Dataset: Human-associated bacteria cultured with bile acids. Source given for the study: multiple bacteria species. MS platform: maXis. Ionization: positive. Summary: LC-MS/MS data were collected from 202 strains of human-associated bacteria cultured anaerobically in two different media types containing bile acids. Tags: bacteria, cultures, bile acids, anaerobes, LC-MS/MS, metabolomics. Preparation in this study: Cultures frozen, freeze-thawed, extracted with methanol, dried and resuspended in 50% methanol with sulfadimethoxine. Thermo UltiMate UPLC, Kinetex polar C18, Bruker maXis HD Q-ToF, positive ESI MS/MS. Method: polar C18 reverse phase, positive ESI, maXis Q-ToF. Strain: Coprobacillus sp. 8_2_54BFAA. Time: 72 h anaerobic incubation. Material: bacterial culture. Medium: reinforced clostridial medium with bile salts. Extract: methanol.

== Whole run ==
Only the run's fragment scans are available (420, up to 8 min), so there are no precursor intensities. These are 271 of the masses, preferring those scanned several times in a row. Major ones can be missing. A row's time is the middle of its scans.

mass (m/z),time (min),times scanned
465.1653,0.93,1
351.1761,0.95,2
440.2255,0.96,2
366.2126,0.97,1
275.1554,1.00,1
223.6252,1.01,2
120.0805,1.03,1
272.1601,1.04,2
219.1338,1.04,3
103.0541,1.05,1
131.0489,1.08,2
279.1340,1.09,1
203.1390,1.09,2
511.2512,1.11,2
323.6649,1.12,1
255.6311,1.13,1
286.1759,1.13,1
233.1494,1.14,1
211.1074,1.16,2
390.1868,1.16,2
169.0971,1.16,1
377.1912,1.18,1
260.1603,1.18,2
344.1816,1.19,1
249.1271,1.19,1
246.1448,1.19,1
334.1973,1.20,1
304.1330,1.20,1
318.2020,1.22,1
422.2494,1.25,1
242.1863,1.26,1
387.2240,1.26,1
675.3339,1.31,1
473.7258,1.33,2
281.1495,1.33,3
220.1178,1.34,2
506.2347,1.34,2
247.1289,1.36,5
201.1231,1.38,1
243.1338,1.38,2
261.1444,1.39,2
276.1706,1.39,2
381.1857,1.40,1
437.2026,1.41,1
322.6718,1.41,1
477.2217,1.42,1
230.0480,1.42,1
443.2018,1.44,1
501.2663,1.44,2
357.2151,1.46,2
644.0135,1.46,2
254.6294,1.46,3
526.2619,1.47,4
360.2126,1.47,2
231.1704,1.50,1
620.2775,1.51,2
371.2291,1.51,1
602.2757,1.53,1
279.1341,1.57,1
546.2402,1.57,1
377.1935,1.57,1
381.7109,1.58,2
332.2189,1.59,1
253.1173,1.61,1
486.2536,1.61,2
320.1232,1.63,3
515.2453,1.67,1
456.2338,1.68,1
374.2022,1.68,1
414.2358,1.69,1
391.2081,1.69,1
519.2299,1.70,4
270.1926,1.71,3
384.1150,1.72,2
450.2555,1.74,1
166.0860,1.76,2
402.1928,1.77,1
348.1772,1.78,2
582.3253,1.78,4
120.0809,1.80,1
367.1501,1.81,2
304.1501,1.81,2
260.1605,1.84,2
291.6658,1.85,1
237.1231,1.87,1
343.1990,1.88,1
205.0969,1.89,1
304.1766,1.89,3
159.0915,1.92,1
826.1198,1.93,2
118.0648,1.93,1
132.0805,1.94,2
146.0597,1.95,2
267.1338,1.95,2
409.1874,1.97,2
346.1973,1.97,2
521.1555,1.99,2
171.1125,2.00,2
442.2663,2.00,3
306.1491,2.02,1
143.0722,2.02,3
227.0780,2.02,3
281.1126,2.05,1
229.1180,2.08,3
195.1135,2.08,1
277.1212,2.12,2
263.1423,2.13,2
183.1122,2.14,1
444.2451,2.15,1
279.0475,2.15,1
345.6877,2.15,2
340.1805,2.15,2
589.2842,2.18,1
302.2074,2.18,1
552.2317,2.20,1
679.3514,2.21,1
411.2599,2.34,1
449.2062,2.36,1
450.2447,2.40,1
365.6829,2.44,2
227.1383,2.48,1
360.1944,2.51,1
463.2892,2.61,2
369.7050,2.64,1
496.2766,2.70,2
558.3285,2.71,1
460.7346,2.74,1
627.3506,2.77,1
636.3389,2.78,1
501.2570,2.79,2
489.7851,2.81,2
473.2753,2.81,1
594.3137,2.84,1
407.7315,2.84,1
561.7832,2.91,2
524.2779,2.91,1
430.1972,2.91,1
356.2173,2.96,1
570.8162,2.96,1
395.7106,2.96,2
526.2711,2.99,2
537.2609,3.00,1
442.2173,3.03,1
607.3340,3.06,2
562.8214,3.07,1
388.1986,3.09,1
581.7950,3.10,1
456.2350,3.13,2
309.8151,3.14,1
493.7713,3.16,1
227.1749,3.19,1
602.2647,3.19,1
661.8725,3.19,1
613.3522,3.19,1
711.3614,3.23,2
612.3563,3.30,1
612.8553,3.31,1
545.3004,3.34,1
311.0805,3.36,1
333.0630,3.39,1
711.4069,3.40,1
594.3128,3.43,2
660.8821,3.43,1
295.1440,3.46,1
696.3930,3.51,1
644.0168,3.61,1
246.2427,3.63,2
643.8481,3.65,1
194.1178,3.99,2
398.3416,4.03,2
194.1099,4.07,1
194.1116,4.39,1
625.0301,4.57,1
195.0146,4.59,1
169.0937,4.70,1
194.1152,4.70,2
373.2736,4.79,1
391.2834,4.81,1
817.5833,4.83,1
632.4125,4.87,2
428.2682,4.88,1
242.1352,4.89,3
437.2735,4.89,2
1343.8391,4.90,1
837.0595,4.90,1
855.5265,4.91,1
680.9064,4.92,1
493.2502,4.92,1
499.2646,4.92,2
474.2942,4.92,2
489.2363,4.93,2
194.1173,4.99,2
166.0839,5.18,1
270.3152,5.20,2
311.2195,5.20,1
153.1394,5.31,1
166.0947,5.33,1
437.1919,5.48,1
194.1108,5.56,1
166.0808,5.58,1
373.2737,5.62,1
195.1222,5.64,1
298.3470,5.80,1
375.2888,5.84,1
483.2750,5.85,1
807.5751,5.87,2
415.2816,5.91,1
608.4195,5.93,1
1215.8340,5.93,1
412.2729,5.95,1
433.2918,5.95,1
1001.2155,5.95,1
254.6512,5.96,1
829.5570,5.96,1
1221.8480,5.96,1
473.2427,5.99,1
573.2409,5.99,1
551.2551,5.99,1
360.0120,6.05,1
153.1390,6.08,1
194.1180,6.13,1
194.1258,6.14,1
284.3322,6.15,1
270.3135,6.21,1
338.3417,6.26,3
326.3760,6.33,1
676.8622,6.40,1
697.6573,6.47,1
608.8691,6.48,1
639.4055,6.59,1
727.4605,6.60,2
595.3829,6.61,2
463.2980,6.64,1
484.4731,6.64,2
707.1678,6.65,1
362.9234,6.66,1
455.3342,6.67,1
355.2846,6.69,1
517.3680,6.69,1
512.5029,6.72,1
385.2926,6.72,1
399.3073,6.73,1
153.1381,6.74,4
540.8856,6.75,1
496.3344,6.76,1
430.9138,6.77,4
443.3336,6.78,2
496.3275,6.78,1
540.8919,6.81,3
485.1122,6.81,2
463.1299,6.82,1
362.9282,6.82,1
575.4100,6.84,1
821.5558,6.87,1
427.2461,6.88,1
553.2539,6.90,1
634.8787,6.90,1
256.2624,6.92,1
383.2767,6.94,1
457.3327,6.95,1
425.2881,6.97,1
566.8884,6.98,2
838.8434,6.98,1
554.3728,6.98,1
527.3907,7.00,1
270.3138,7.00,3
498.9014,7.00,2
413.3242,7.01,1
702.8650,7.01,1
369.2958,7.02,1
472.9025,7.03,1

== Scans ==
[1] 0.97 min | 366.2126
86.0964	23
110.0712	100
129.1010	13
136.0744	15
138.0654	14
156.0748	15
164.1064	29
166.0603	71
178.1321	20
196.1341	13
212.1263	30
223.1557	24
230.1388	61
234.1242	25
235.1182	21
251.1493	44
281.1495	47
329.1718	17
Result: [M+H]+ of C17H27N5O4; a weak lead is CCC(C)C(N)C(=O)NC(Cc1cnc[nH]1)C(=O)N1CCCC1C(=O)O or something close to it.

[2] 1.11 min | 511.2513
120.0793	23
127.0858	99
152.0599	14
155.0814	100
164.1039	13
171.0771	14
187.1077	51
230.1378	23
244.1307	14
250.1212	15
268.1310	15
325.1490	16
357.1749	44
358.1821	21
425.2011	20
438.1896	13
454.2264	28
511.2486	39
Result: [M+H]+ of C22H34N6O8; a weak lead is CC(NC(=O)C1CCCN1C(=O)CNC(=O)C1CC(O)CN1C(=O)C1CCCN1C(=O)CN)C(=O)O or something close to it.

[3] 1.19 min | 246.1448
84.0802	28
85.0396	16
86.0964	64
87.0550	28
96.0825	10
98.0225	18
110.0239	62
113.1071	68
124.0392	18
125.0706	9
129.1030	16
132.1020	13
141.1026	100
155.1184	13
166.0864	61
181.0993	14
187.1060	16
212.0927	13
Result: [M+H]+ of C10H19N3O4; a weak lead is Asn-Leu, CC(C)CC(NC(=O)C(N)CC(N)=O)C(=O)O or something close to it. Class: Carboxylic acids and derivatives.

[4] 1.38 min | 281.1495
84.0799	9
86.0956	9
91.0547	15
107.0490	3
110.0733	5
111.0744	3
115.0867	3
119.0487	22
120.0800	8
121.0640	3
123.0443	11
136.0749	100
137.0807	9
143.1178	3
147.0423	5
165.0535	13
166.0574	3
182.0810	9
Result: Likely formula C14H20N2O4 ([M+H]+, ion C14H21N2O4+). Class: Carboxylic acids and derivatives.
Ranked candidates for C14H20N2O4 [M+H]+: 0.11 CCCC(N)C(=O)NC(Cc1ccc(O)cc1)C(=O)O; 0.05 Tyrosyl-Valine, CC(C)C(NC(=O)C(N)Cc1ccc(O)cc1)C(=O)O; 0.03 CCC(CN)C(=O)NC(Cc1ccc(O)cc1)C(=O)O; 0.81 something else

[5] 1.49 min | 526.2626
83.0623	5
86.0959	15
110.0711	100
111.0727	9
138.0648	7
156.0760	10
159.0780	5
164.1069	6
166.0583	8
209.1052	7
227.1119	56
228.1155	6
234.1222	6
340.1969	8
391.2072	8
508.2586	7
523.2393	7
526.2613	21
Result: Likely formula C22H35N7O8 ([M+H]+, ion C22H36N7O8+). Class: Polypeptides.
Ranked candidates for C22H35N7O8 [M+H]+: 0.14 CCC(C)C(NC(=O)CNC(=O)C(N)CCC(=O)O)C(=O)NC(Cc1cnc[nH]1)C(=O)NC(C)C(=O)O (in silico); 0.08 CC(C)CC(NC(=O)CNC(=O)C(N)CCC(=O)O)C(=O)NC(Cc1cnc[nH]1)C(=O)NC(C)C(=O)O; 0.78 something else

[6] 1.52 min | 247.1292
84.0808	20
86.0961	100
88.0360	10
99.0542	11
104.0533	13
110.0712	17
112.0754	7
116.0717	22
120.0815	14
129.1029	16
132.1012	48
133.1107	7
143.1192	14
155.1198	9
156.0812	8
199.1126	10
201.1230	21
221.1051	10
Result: Peaks explained: 132.1012 C6H14NO2+, 86.0961 C5H12N+. Likely formula C10H18N2O5 ([M+H]+, ion C10H19N2O5+). Class: Carboxylic acids and derivatives.
Ranked candidates for C10H18N2O5 [M+H]+: 0.15 aspartylleucine, CC(C)CC(NC(=O)C(N)CC(=O)O)C(=O)O; 0.07 Asp-Ile, CCC(C)C(NC(=O)C(N)CC(=O)O)C(=O)O; 0.06 beta-Aspartylleucine, CC(C)CC(NC(=O)CC(N)C(=O)O)C(=O)O; 0.04 Leu-Asp, CC(C)CC(N)C(=O)NC(CC(=O)O)C(=O)O; 0.68 something else

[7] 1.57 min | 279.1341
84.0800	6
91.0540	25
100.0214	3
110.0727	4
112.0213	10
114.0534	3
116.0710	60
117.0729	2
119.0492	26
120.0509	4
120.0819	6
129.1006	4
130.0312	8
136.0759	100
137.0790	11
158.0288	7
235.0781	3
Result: Level 3: C14H18N2O4 | [M+H]+ | tyrosyl-proline or isomer | NC(Cc1ccc(O)cc1)C(=O)N1CCCC1C(=O)O

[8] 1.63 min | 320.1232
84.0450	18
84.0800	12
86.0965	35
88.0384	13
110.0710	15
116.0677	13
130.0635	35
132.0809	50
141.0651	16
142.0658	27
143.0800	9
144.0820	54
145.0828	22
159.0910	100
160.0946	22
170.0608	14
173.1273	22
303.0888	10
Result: [M+H]+ of C15H17N3O5; probably Tryptophyl-Aspartate, NC(Cc1c[nH]c2ccccc12)C(=O)NC(CC(=O)O)C(=O)O or a near isomer. Class: Carboxylic acids and derivatives.

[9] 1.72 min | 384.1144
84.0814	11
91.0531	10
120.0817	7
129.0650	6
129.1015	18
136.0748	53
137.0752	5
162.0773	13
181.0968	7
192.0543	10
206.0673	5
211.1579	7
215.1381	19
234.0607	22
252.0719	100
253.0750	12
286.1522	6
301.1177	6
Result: Fragment formulas: 234.0607 C8H12NO7+, 136.0748 C8H10NO+. Likely S-N6-succinyladenosine, O=C(O)CC(Nc1ncnc2c1ncn2C1OC(CO)C(O)C1O)C(=O)O (C14H17N5O8, [M+H]+).
Ranked candidates for C14H17N5O8 [M+H]+: 0.78 S-N6-succinyladenosine, O=C(O)CC(Nc1ncnc2c1ncn2C1OC(CO)C(O)C1O)C(=O)O; 0.22 something else

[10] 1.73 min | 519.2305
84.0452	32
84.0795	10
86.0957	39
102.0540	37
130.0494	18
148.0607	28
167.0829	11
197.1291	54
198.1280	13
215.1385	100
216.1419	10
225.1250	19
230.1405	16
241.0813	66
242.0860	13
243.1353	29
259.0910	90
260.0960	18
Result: Likely formula C21H34N4O11 ([M+H]+, ion C21H35N4O11+). Class: Polypeptides.
Ranked candidates for C21H34N4O11 [M+H]+: 0.15 CC(C)CC(NC(=O)C(N)CCC(=O)O)C(=O)NC(CCC(=O)O)C(=O)NC(CCC(=O)O)C(=O)O (in silico); 0.85 something else

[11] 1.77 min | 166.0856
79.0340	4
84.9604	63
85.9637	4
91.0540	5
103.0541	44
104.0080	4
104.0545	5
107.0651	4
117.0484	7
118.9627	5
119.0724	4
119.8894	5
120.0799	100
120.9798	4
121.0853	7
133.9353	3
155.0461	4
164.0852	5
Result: Likely Phenylalanine, NC(Cc1ccccc1)C(=O)O (C9H11NO2, [M+H]+). A better scan would help confirm this.
Ranked candidates for C9H11NO2 [M+H]+: 0.74 Phenylalanine, NC(Cc1ccccc1)C(=O)O; 0.26 something else

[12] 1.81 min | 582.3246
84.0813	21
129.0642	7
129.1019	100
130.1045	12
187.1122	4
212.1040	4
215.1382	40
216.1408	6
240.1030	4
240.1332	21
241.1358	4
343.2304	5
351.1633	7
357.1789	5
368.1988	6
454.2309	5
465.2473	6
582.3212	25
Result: Likely formula C26H43N7O8 ([M+H]+, ion C26H44N7O8+). Class: Polypeptides.

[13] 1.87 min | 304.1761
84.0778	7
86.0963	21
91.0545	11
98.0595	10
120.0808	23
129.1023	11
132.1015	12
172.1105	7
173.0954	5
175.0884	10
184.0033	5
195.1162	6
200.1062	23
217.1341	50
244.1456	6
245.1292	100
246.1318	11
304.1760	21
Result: Fragment formulas: 245.1292 C14H17N2O2+, 217.1341 C13H17N2O+, 200.1062 C13H14NO+, 132.1015 C6H14NO2+, 120.0808 C8H10N+, 86.0963 C5H12N+. [M+H]+ of C15H21N5O2; probably N=C(N)NCCCC1NC(=O)C(Cc2ccccc2)NC1=O or a near isomer. Class: Carboxylic acids and derivatives.

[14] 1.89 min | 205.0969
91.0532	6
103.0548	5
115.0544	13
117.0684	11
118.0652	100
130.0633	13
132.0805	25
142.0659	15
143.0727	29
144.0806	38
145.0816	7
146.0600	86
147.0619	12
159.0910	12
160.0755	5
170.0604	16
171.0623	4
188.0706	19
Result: Fragments: 146.0600 C9H8NO+, 118.0652 C8H8N+. Putatively Tryptophan (C11H12N2O2, [M+H]+): C(c1c[nH]c2ccccc12)C(N)C(=O)O

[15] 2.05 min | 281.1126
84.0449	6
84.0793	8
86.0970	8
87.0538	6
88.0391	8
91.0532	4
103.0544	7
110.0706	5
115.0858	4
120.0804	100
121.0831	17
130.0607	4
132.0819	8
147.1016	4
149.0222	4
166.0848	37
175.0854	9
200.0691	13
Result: [M+H]+ of C13H16N2O5: Asp-Phe, NC(CC(=O)O)C(=O)NC(Cc1ccccc1)C(=O)O, or an isomer much like it. Class: Carboxylic acids and derivatives.

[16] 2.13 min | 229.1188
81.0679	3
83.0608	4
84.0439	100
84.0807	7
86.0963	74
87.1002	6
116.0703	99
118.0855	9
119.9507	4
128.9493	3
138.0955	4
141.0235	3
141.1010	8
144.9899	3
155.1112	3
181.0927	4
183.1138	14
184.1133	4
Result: Likely formula C10H16N2O4 ([M+H]+, ion C10H17N2O4+). Class: Carboxylic acids and derivatives.

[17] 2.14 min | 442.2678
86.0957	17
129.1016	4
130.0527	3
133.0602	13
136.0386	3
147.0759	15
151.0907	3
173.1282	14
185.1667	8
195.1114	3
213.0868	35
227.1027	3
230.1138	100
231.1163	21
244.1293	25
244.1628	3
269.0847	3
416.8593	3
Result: Assigned product ions: 244.1293 C10H18N3O4+, 230.1138 C9H16N3O4+, 213.0868 C9H13N2O4+, 173.1282 C8H17N2O2+, 147.0759 C5H11N2O3+, 86.0957 C5H12N+. Likely formula C20H35N5O6 ([M+H]+, ion C20H36N5O6+).
Ranked candidates for C20H35N5O6 [M+H]+: 0.08 CCC(C)C(N)C(=O)NC(C(=O)N1CCCC1C(=O)NC(CC(N)=O)C(=O)O)C(C)C (in silico); 0.04 CC(C)CC(N)C(=O)NC(C(=O)N1CCCC1C(=O)NC(CC(N)=O)C(=O)O)C(C)C (in silico); 0.88 something else

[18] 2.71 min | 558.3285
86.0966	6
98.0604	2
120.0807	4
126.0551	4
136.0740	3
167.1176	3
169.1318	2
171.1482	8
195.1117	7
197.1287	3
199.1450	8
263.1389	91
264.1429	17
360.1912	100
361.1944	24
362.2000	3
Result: Fragments: 360.1912 C19H26N3O4+, 263.1389 C14H19N2O3+, 199.1450 C10H19N2O2+. [M+H]+ of C29H43N5O6; probably CC(C)C(N)C(=O)NC(C(=O)N1CCCC1C(=O)N1CCCC1C(=O)NC(Cc1ccccc1)C(=O)O)C(C)C or a near isomer. Class: Polypeptides.

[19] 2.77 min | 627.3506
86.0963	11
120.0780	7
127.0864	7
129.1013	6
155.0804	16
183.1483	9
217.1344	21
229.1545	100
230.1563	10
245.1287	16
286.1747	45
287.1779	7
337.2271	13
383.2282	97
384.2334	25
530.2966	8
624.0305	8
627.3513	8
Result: Fragment formulas: 383.2282 C18H31N4O5+, 229.1545 C11H21N2O3+. [M+H]+ of C32H46N6O7; probably Isoleucine, L-prolyl-phenylalanyl-prolylglycyl-prolyl-, CCC(C)C(NC(=O)C1CCCN1C(=O)CNC(=O)C1CCCN1C(=O)C(Cc1ccccc1)NC(=O)C1CCCN1)C(=O)O or a near isomer. Class: Polypeptides.

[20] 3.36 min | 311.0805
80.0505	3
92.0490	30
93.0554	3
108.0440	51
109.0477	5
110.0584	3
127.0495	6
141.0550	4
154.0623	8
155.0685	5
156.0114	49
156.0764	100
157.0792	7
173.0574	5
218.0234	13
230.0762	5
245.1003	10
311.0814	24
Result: Neutral formula C12H14N4O4S ([M+H]+); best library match Sulfadimethoxine, SMILES COc1cc(NS(=O)(=O)c2ccc(N)cc2)nc(OC)n1. The spectrum does not separate it from Sulfadoxine (COc1ncnc(NS(=O)(=O)c2ccc(N)cc2)c1OC).

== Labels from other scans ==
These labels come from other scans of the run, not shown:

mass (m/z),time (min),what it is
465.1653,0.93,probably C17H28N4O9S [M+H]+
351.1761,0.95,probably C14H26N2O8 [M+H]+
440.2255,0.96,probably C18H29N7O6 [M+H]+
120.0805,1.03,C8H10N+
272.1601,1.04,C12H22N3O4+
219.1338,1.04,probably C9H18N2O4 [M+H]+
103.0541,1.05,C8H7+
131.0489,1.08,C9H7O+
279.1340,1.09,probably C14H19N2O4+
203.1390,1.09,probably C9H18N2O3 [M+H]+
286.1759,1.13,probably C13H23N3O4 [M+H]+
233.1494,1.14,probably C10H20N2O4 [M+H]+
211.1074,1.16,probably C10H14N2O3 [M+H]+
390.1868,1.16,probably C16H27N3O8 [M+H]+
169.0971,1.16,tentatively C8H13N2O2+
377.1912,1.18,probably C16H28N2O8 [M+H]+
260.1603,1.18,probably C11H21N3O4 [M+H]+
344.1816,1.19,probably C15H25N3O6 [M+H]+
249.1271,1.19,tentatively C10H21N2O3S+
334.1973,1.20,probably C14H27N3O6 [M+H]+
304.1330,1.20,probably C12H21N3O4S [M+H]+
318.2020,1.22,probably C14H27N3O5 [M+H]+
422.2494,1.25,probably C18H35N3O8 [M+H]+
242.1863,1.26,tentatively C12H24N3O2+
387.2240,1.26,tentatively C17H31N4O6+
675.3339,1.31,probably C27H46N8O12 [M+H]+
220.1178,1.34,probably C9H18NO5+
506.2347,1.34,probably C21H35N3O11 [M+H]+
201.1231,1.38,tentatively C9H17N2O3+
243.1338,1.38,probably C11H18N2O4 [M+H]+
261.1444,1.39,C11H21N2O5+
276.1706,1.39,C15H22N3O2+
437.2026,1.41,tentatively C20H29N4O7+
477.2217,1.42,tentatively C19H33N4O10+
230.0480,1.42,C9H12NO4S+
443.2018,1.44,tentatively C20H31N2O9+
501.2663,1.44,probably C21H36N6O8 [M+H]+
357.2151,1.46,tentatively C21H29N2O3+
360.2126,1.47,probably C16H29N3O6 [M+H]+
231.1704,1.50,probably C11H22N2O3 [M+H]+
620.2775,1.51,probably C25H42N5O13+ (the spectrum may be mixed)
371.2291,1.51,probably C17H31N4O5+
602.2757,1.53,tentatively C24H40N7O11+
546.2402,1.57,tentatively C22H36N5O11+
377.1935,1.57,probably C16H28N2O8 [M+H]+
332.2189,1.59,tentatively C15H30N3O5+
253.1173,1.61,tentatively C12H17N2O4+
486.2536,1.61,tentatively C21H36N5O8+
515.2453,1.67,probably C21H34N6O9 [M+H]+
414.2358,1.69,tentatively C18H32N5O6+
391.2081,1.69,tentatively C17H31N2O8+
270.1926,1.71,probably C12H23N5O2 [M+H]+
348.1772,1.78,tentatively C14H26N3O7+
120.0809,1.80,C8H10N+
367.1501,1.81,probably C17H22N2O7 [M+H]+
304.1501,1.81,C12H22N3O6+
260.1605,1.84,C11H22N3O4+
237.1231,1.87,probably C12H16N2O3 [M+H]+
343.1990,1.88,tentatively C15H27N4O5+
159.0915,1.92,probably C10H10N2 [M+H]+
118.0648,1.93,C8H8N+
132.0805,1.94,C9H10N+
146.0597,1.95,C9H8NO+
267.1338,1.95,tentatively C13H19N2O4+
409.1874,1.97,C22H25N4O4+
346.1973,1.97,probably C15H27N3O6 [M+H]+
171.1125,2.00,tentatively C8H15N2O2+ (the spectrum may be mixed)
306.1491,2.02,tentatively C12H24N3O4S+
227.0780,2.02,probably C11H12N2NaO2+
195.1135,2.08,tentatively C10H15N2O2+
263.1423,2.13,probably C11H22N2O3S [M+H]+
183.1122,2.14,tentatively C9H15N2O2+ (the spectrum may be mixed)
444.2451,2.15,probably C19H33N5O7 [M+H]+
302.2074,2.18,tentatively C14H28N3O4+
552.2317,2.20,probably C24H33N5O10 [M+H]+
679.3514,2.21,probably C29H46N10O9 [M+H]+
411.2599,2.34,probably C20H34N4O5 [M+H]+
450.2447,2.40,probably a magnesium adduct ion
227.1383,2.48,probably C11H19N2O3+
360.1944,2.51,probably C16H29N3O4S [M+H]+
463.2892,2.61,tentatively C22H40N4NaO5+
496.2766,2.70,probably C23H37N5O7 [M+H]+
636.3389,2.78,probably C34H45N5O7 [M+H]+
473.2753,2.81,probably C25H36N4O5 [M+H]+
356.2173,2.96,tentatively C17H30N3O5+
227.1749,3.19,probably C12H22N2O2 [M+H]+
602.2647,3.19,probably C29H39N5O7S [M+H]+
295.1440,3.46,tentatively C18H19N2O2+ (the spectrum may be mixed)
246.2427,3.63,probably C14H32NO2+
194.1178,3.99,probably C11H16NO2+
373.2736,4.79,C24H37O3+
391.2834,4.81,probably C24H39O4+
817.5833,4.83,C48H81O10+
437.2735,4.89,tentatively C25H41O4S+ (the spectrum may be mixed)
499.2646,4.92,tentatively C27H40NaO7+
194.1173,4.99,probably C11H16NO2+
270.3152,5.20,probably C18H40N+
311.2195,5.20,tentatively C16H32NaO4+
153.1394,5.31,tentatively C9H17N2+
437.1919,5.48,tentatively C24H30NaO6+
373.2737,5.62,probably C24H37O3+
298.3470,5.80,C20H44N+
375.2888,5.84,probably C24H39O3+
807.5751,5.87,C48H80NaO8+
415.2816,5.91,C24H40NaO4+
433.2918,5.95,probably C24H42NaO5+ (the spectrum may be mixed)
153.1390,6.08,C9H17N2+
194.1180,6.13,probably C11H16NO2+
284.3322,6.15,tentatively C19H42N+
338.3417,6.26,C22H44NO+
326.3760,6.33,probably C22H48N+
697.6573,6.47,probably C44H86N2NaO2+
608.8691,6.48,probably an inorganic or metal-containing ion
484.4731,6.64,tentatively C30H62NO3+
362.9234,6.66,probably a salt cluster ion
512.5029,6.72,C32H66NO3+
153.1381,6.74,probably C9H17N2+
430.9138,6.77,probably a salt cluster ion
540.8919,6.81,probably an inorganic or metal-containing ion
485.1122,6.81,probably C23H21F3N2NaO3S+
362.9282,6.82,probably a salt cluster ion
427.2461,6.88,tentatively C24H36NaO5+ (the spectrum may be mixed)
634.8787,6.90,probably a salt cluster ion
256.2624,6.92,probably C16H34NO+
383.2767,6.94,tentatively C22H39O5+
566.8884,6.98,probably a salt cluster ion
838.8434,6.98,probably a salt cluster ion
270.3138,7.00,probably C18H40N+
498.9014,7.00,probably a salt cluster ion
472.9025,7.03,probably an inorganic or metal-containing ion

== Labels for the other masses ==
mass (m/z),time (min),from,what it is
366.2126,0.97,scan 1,"tentatively CCC(C)C(N)C(=O)NC(Cc1cnc[nH]1)C(=O)N1CCCC1C(=O)O or an isomer, C17H27N5O4 [M+H]+"
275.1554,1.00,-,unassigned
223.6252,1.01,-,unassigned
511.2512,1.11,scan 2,"tentatively CC(NC(=O)C1CCCN1C(=O)CNC(=O)C1CC(O)CN1C(=O)C1CCCN1C(=O)CN)C(=O)O or an isomer, C22H34N6O8 [M+H]+"
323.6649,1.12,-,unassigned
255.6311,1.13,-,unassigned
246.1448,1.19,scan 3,"tentatively Asn-Leu or an isomer, C10H19N3O4 [M+H]+"
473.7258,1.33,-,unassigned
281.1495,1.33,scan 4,probably C14H20N2O4 [M+H]+
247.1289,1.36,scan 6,probably C10H18N2O5 [M+H]+
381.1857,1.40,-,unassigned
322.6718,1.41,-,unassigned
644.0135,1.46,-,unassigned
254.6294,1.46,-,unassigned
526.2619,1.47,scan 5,probably C22H35N7O8 [M+H]+
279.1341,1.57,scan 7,"tentatively tyrosyl-proline or an isomer, C14H18N2O4 [M+H]+"
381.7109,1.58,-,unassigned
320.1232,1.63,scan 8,"likely Tryptophyl-Aspartate or an isomer, C15H17N3O5 [M+H]+"
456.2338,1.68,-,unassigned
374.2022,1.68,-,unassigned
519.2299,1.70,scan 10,probably C21H34N4O11 [M+H]+
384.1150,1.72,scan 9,"likely S-N6-succinyladenosine, C14H17N5O8 [M+H]+"
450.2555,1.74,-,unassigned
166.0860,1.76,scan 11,"likely Phenylalanine, C9H11NO2 [M+H]+"
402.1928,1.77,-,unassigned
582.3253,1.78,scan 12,probably C26H43N7O8 [M+H]+
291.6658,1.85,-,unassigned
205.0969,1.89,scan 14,"putatively Tryptophan, C11H12N2O2 [M+H]+"
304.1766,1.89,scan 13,"likely N=C(N)NCCCC1NC(=O)C(Cc2ccccc2)NC1=O or an isomer, C15H21N5O2 [M+H]+"
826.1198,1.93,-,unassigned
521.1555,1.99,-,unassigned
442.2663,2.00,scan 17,probably C20H35N5O6 [M+H]+
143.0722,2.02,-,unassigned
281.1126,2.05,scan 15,"Asp-Phe or an isomer, C13H16N2O5 [M+H]+"
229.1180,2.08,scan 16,probably C10H16N2O4 [M+H]+
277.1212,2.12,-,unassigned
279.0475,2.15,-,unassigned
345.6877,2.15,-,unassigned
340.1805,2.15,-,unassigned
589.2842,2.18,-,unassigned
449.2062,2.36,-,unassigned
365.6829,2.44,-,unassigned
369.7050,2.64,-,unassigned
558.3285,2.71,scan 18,"likely CC(C)C(N)C(=O)NC(C(=O)N1CCCC1C(=O)N1CCCC1C(=O)NC(Cc1ccccc1)C(=O)O)C(C)C or an isomer, C29H43N5O6 [M+H]+"
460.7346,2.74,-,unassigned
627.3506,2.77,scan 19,"likely Isoleucine, L-prolyl-phenylalanyl-prolylglycyl-prolyl- or an isomer, C32H46N6O7 [M+H]+"
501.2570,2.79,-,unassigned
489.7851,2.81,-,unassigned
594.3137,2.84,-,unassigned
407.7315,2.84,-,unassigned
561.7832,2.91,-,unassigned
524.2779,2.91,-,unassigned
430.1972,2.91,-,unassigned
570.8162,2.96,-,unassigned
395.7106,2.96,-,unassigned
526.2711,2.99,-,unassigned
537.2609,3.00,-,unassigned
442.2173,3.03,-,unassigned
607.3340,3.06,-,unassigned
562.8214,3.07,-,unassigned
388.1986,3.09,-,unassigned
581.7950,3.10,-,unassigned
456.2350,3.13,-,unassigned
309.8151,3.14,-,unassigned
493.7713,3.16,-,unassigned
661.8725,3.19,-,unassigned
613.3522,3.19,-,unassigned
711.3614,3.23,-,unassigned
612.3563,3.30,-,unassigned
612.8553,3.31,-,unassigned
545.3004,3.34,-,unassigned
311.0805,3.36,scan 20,"putatively Sulfadimethoxine or an isomer, C12H14N4O4S [M+H]+, often an added standard"
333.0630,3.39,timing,"probably [M+Na]+ of the molecule that gives 311.0805 (putatively Sulfadimethoxine or an isomer), often an added standard"
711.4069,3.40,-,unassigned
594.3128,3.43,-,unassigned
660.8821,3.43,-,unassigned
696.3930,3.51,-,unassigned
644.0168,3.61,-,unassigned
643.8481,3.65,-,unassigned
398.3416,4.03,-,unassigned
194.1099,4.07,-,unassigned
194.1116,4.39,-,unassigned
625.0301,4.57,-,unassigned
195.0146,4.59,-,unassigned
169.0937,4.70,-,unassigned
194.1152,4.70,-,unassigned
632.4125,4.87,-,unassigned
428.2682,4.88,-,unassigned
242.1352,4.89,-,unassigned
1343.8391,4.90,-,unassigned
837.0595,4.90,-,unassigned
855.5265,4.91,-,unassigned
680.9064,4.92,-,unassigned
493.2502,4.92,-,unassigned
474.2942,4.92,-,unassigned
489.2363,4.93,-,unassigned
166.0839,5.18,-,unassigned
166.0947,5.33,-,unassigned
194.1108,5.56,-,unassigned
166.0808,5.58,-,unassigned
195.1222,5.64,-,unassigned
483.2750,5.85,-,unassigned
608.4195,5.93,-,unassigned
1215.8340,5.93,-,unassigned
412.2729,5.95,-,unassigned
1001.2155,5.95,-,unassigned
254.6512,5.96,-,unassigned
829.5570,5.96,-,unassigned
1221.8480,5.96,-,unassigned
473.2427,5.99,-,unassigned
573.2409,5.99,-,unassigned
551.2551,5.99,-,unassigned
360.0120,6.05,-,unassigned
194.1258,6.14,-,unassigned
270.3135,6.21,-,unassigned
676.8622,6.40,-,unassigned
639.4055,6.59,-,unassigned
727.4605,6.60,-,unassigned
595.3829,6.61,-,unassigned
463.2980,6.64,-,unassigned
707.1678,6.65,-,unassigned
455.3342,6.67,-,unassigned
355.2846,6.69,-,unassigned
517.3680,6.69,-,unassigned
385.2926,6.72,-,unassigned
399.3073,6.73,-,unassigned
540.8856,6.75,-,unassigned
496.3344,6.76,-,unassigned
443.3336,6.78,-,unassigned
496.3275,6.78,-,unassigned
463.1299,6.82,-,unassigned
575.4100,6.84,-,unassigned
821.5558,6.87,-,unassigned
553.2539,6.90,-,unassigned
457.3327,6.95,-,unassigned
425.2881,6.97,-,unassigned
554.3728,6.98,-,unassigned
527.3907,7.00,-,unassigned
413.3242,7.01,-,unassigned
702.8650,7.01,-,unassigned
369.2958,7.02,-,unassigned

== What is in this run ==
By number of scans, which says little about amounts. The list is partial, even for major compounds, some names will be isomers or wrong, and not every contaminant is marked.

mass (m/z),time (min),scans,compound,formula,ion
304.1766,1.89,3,likely N=C(N)NCCCC1NC(=O)C(Cc2ccccc2)NC1=O or an isomer,C15H21N5O2,[M+H]+
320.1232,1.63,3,likely Tryptophyl-Aspartate or an isomer,C15H17N3O5,[M+H]+
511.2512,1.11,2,tentatively CC(NC(=O)C1CCCN1C(=O)CNC(=O)C1CC(O)CN1C(=O)C1CCCN1C(=O)CN)C(=O)O or an isomer,C22H34N6O8,[M+H]+
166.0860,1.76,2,likely Phenylalanine,C9H11NO2,[M+H]+
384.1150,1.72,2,likely S-N6-succinyladenosine,C14H17N5O8,[M+H]+
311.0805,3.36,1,"putatively Sulfadimethoxine or an isomer, often an added standard",C12H14N4O4S,[M+H]+
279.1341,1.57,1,tentatively tyrosyl-proline or an isomer,C14H18N2O4,[M+H]+
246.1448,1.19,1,tentatively Asn-Leu or an isomer,C10H19N3O4,[M+H]+
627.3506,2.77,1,"likely Isoleucine, L-prolyl-phenylalanyl-prolylglycyl-prolyl- or an isomer",C32H46N6O7,[M+H]+
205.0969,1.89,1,putatively Tryptophan,C11H12N2O2,[M+H]+
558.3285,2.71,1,likely CC(C)C(N)C(=O)NC(C(=O)N1CCCC1C(=O)N1CCCC1C(=O)NC(Cc1ccccc1)C(=O)O)C(C)C or an isomer,C29H43N5O6,[M+H]+
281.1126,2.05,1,Asp-Phe or an isomer,C13H16N2O5,[M+H]+
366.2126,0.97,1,tentatively CCC(C)C(N)C(=O)NC(Cc1cnc[nH]1)C(=O)N1CCCC1C(=O)O or an isomer,C17H27N5O4,[M+H]+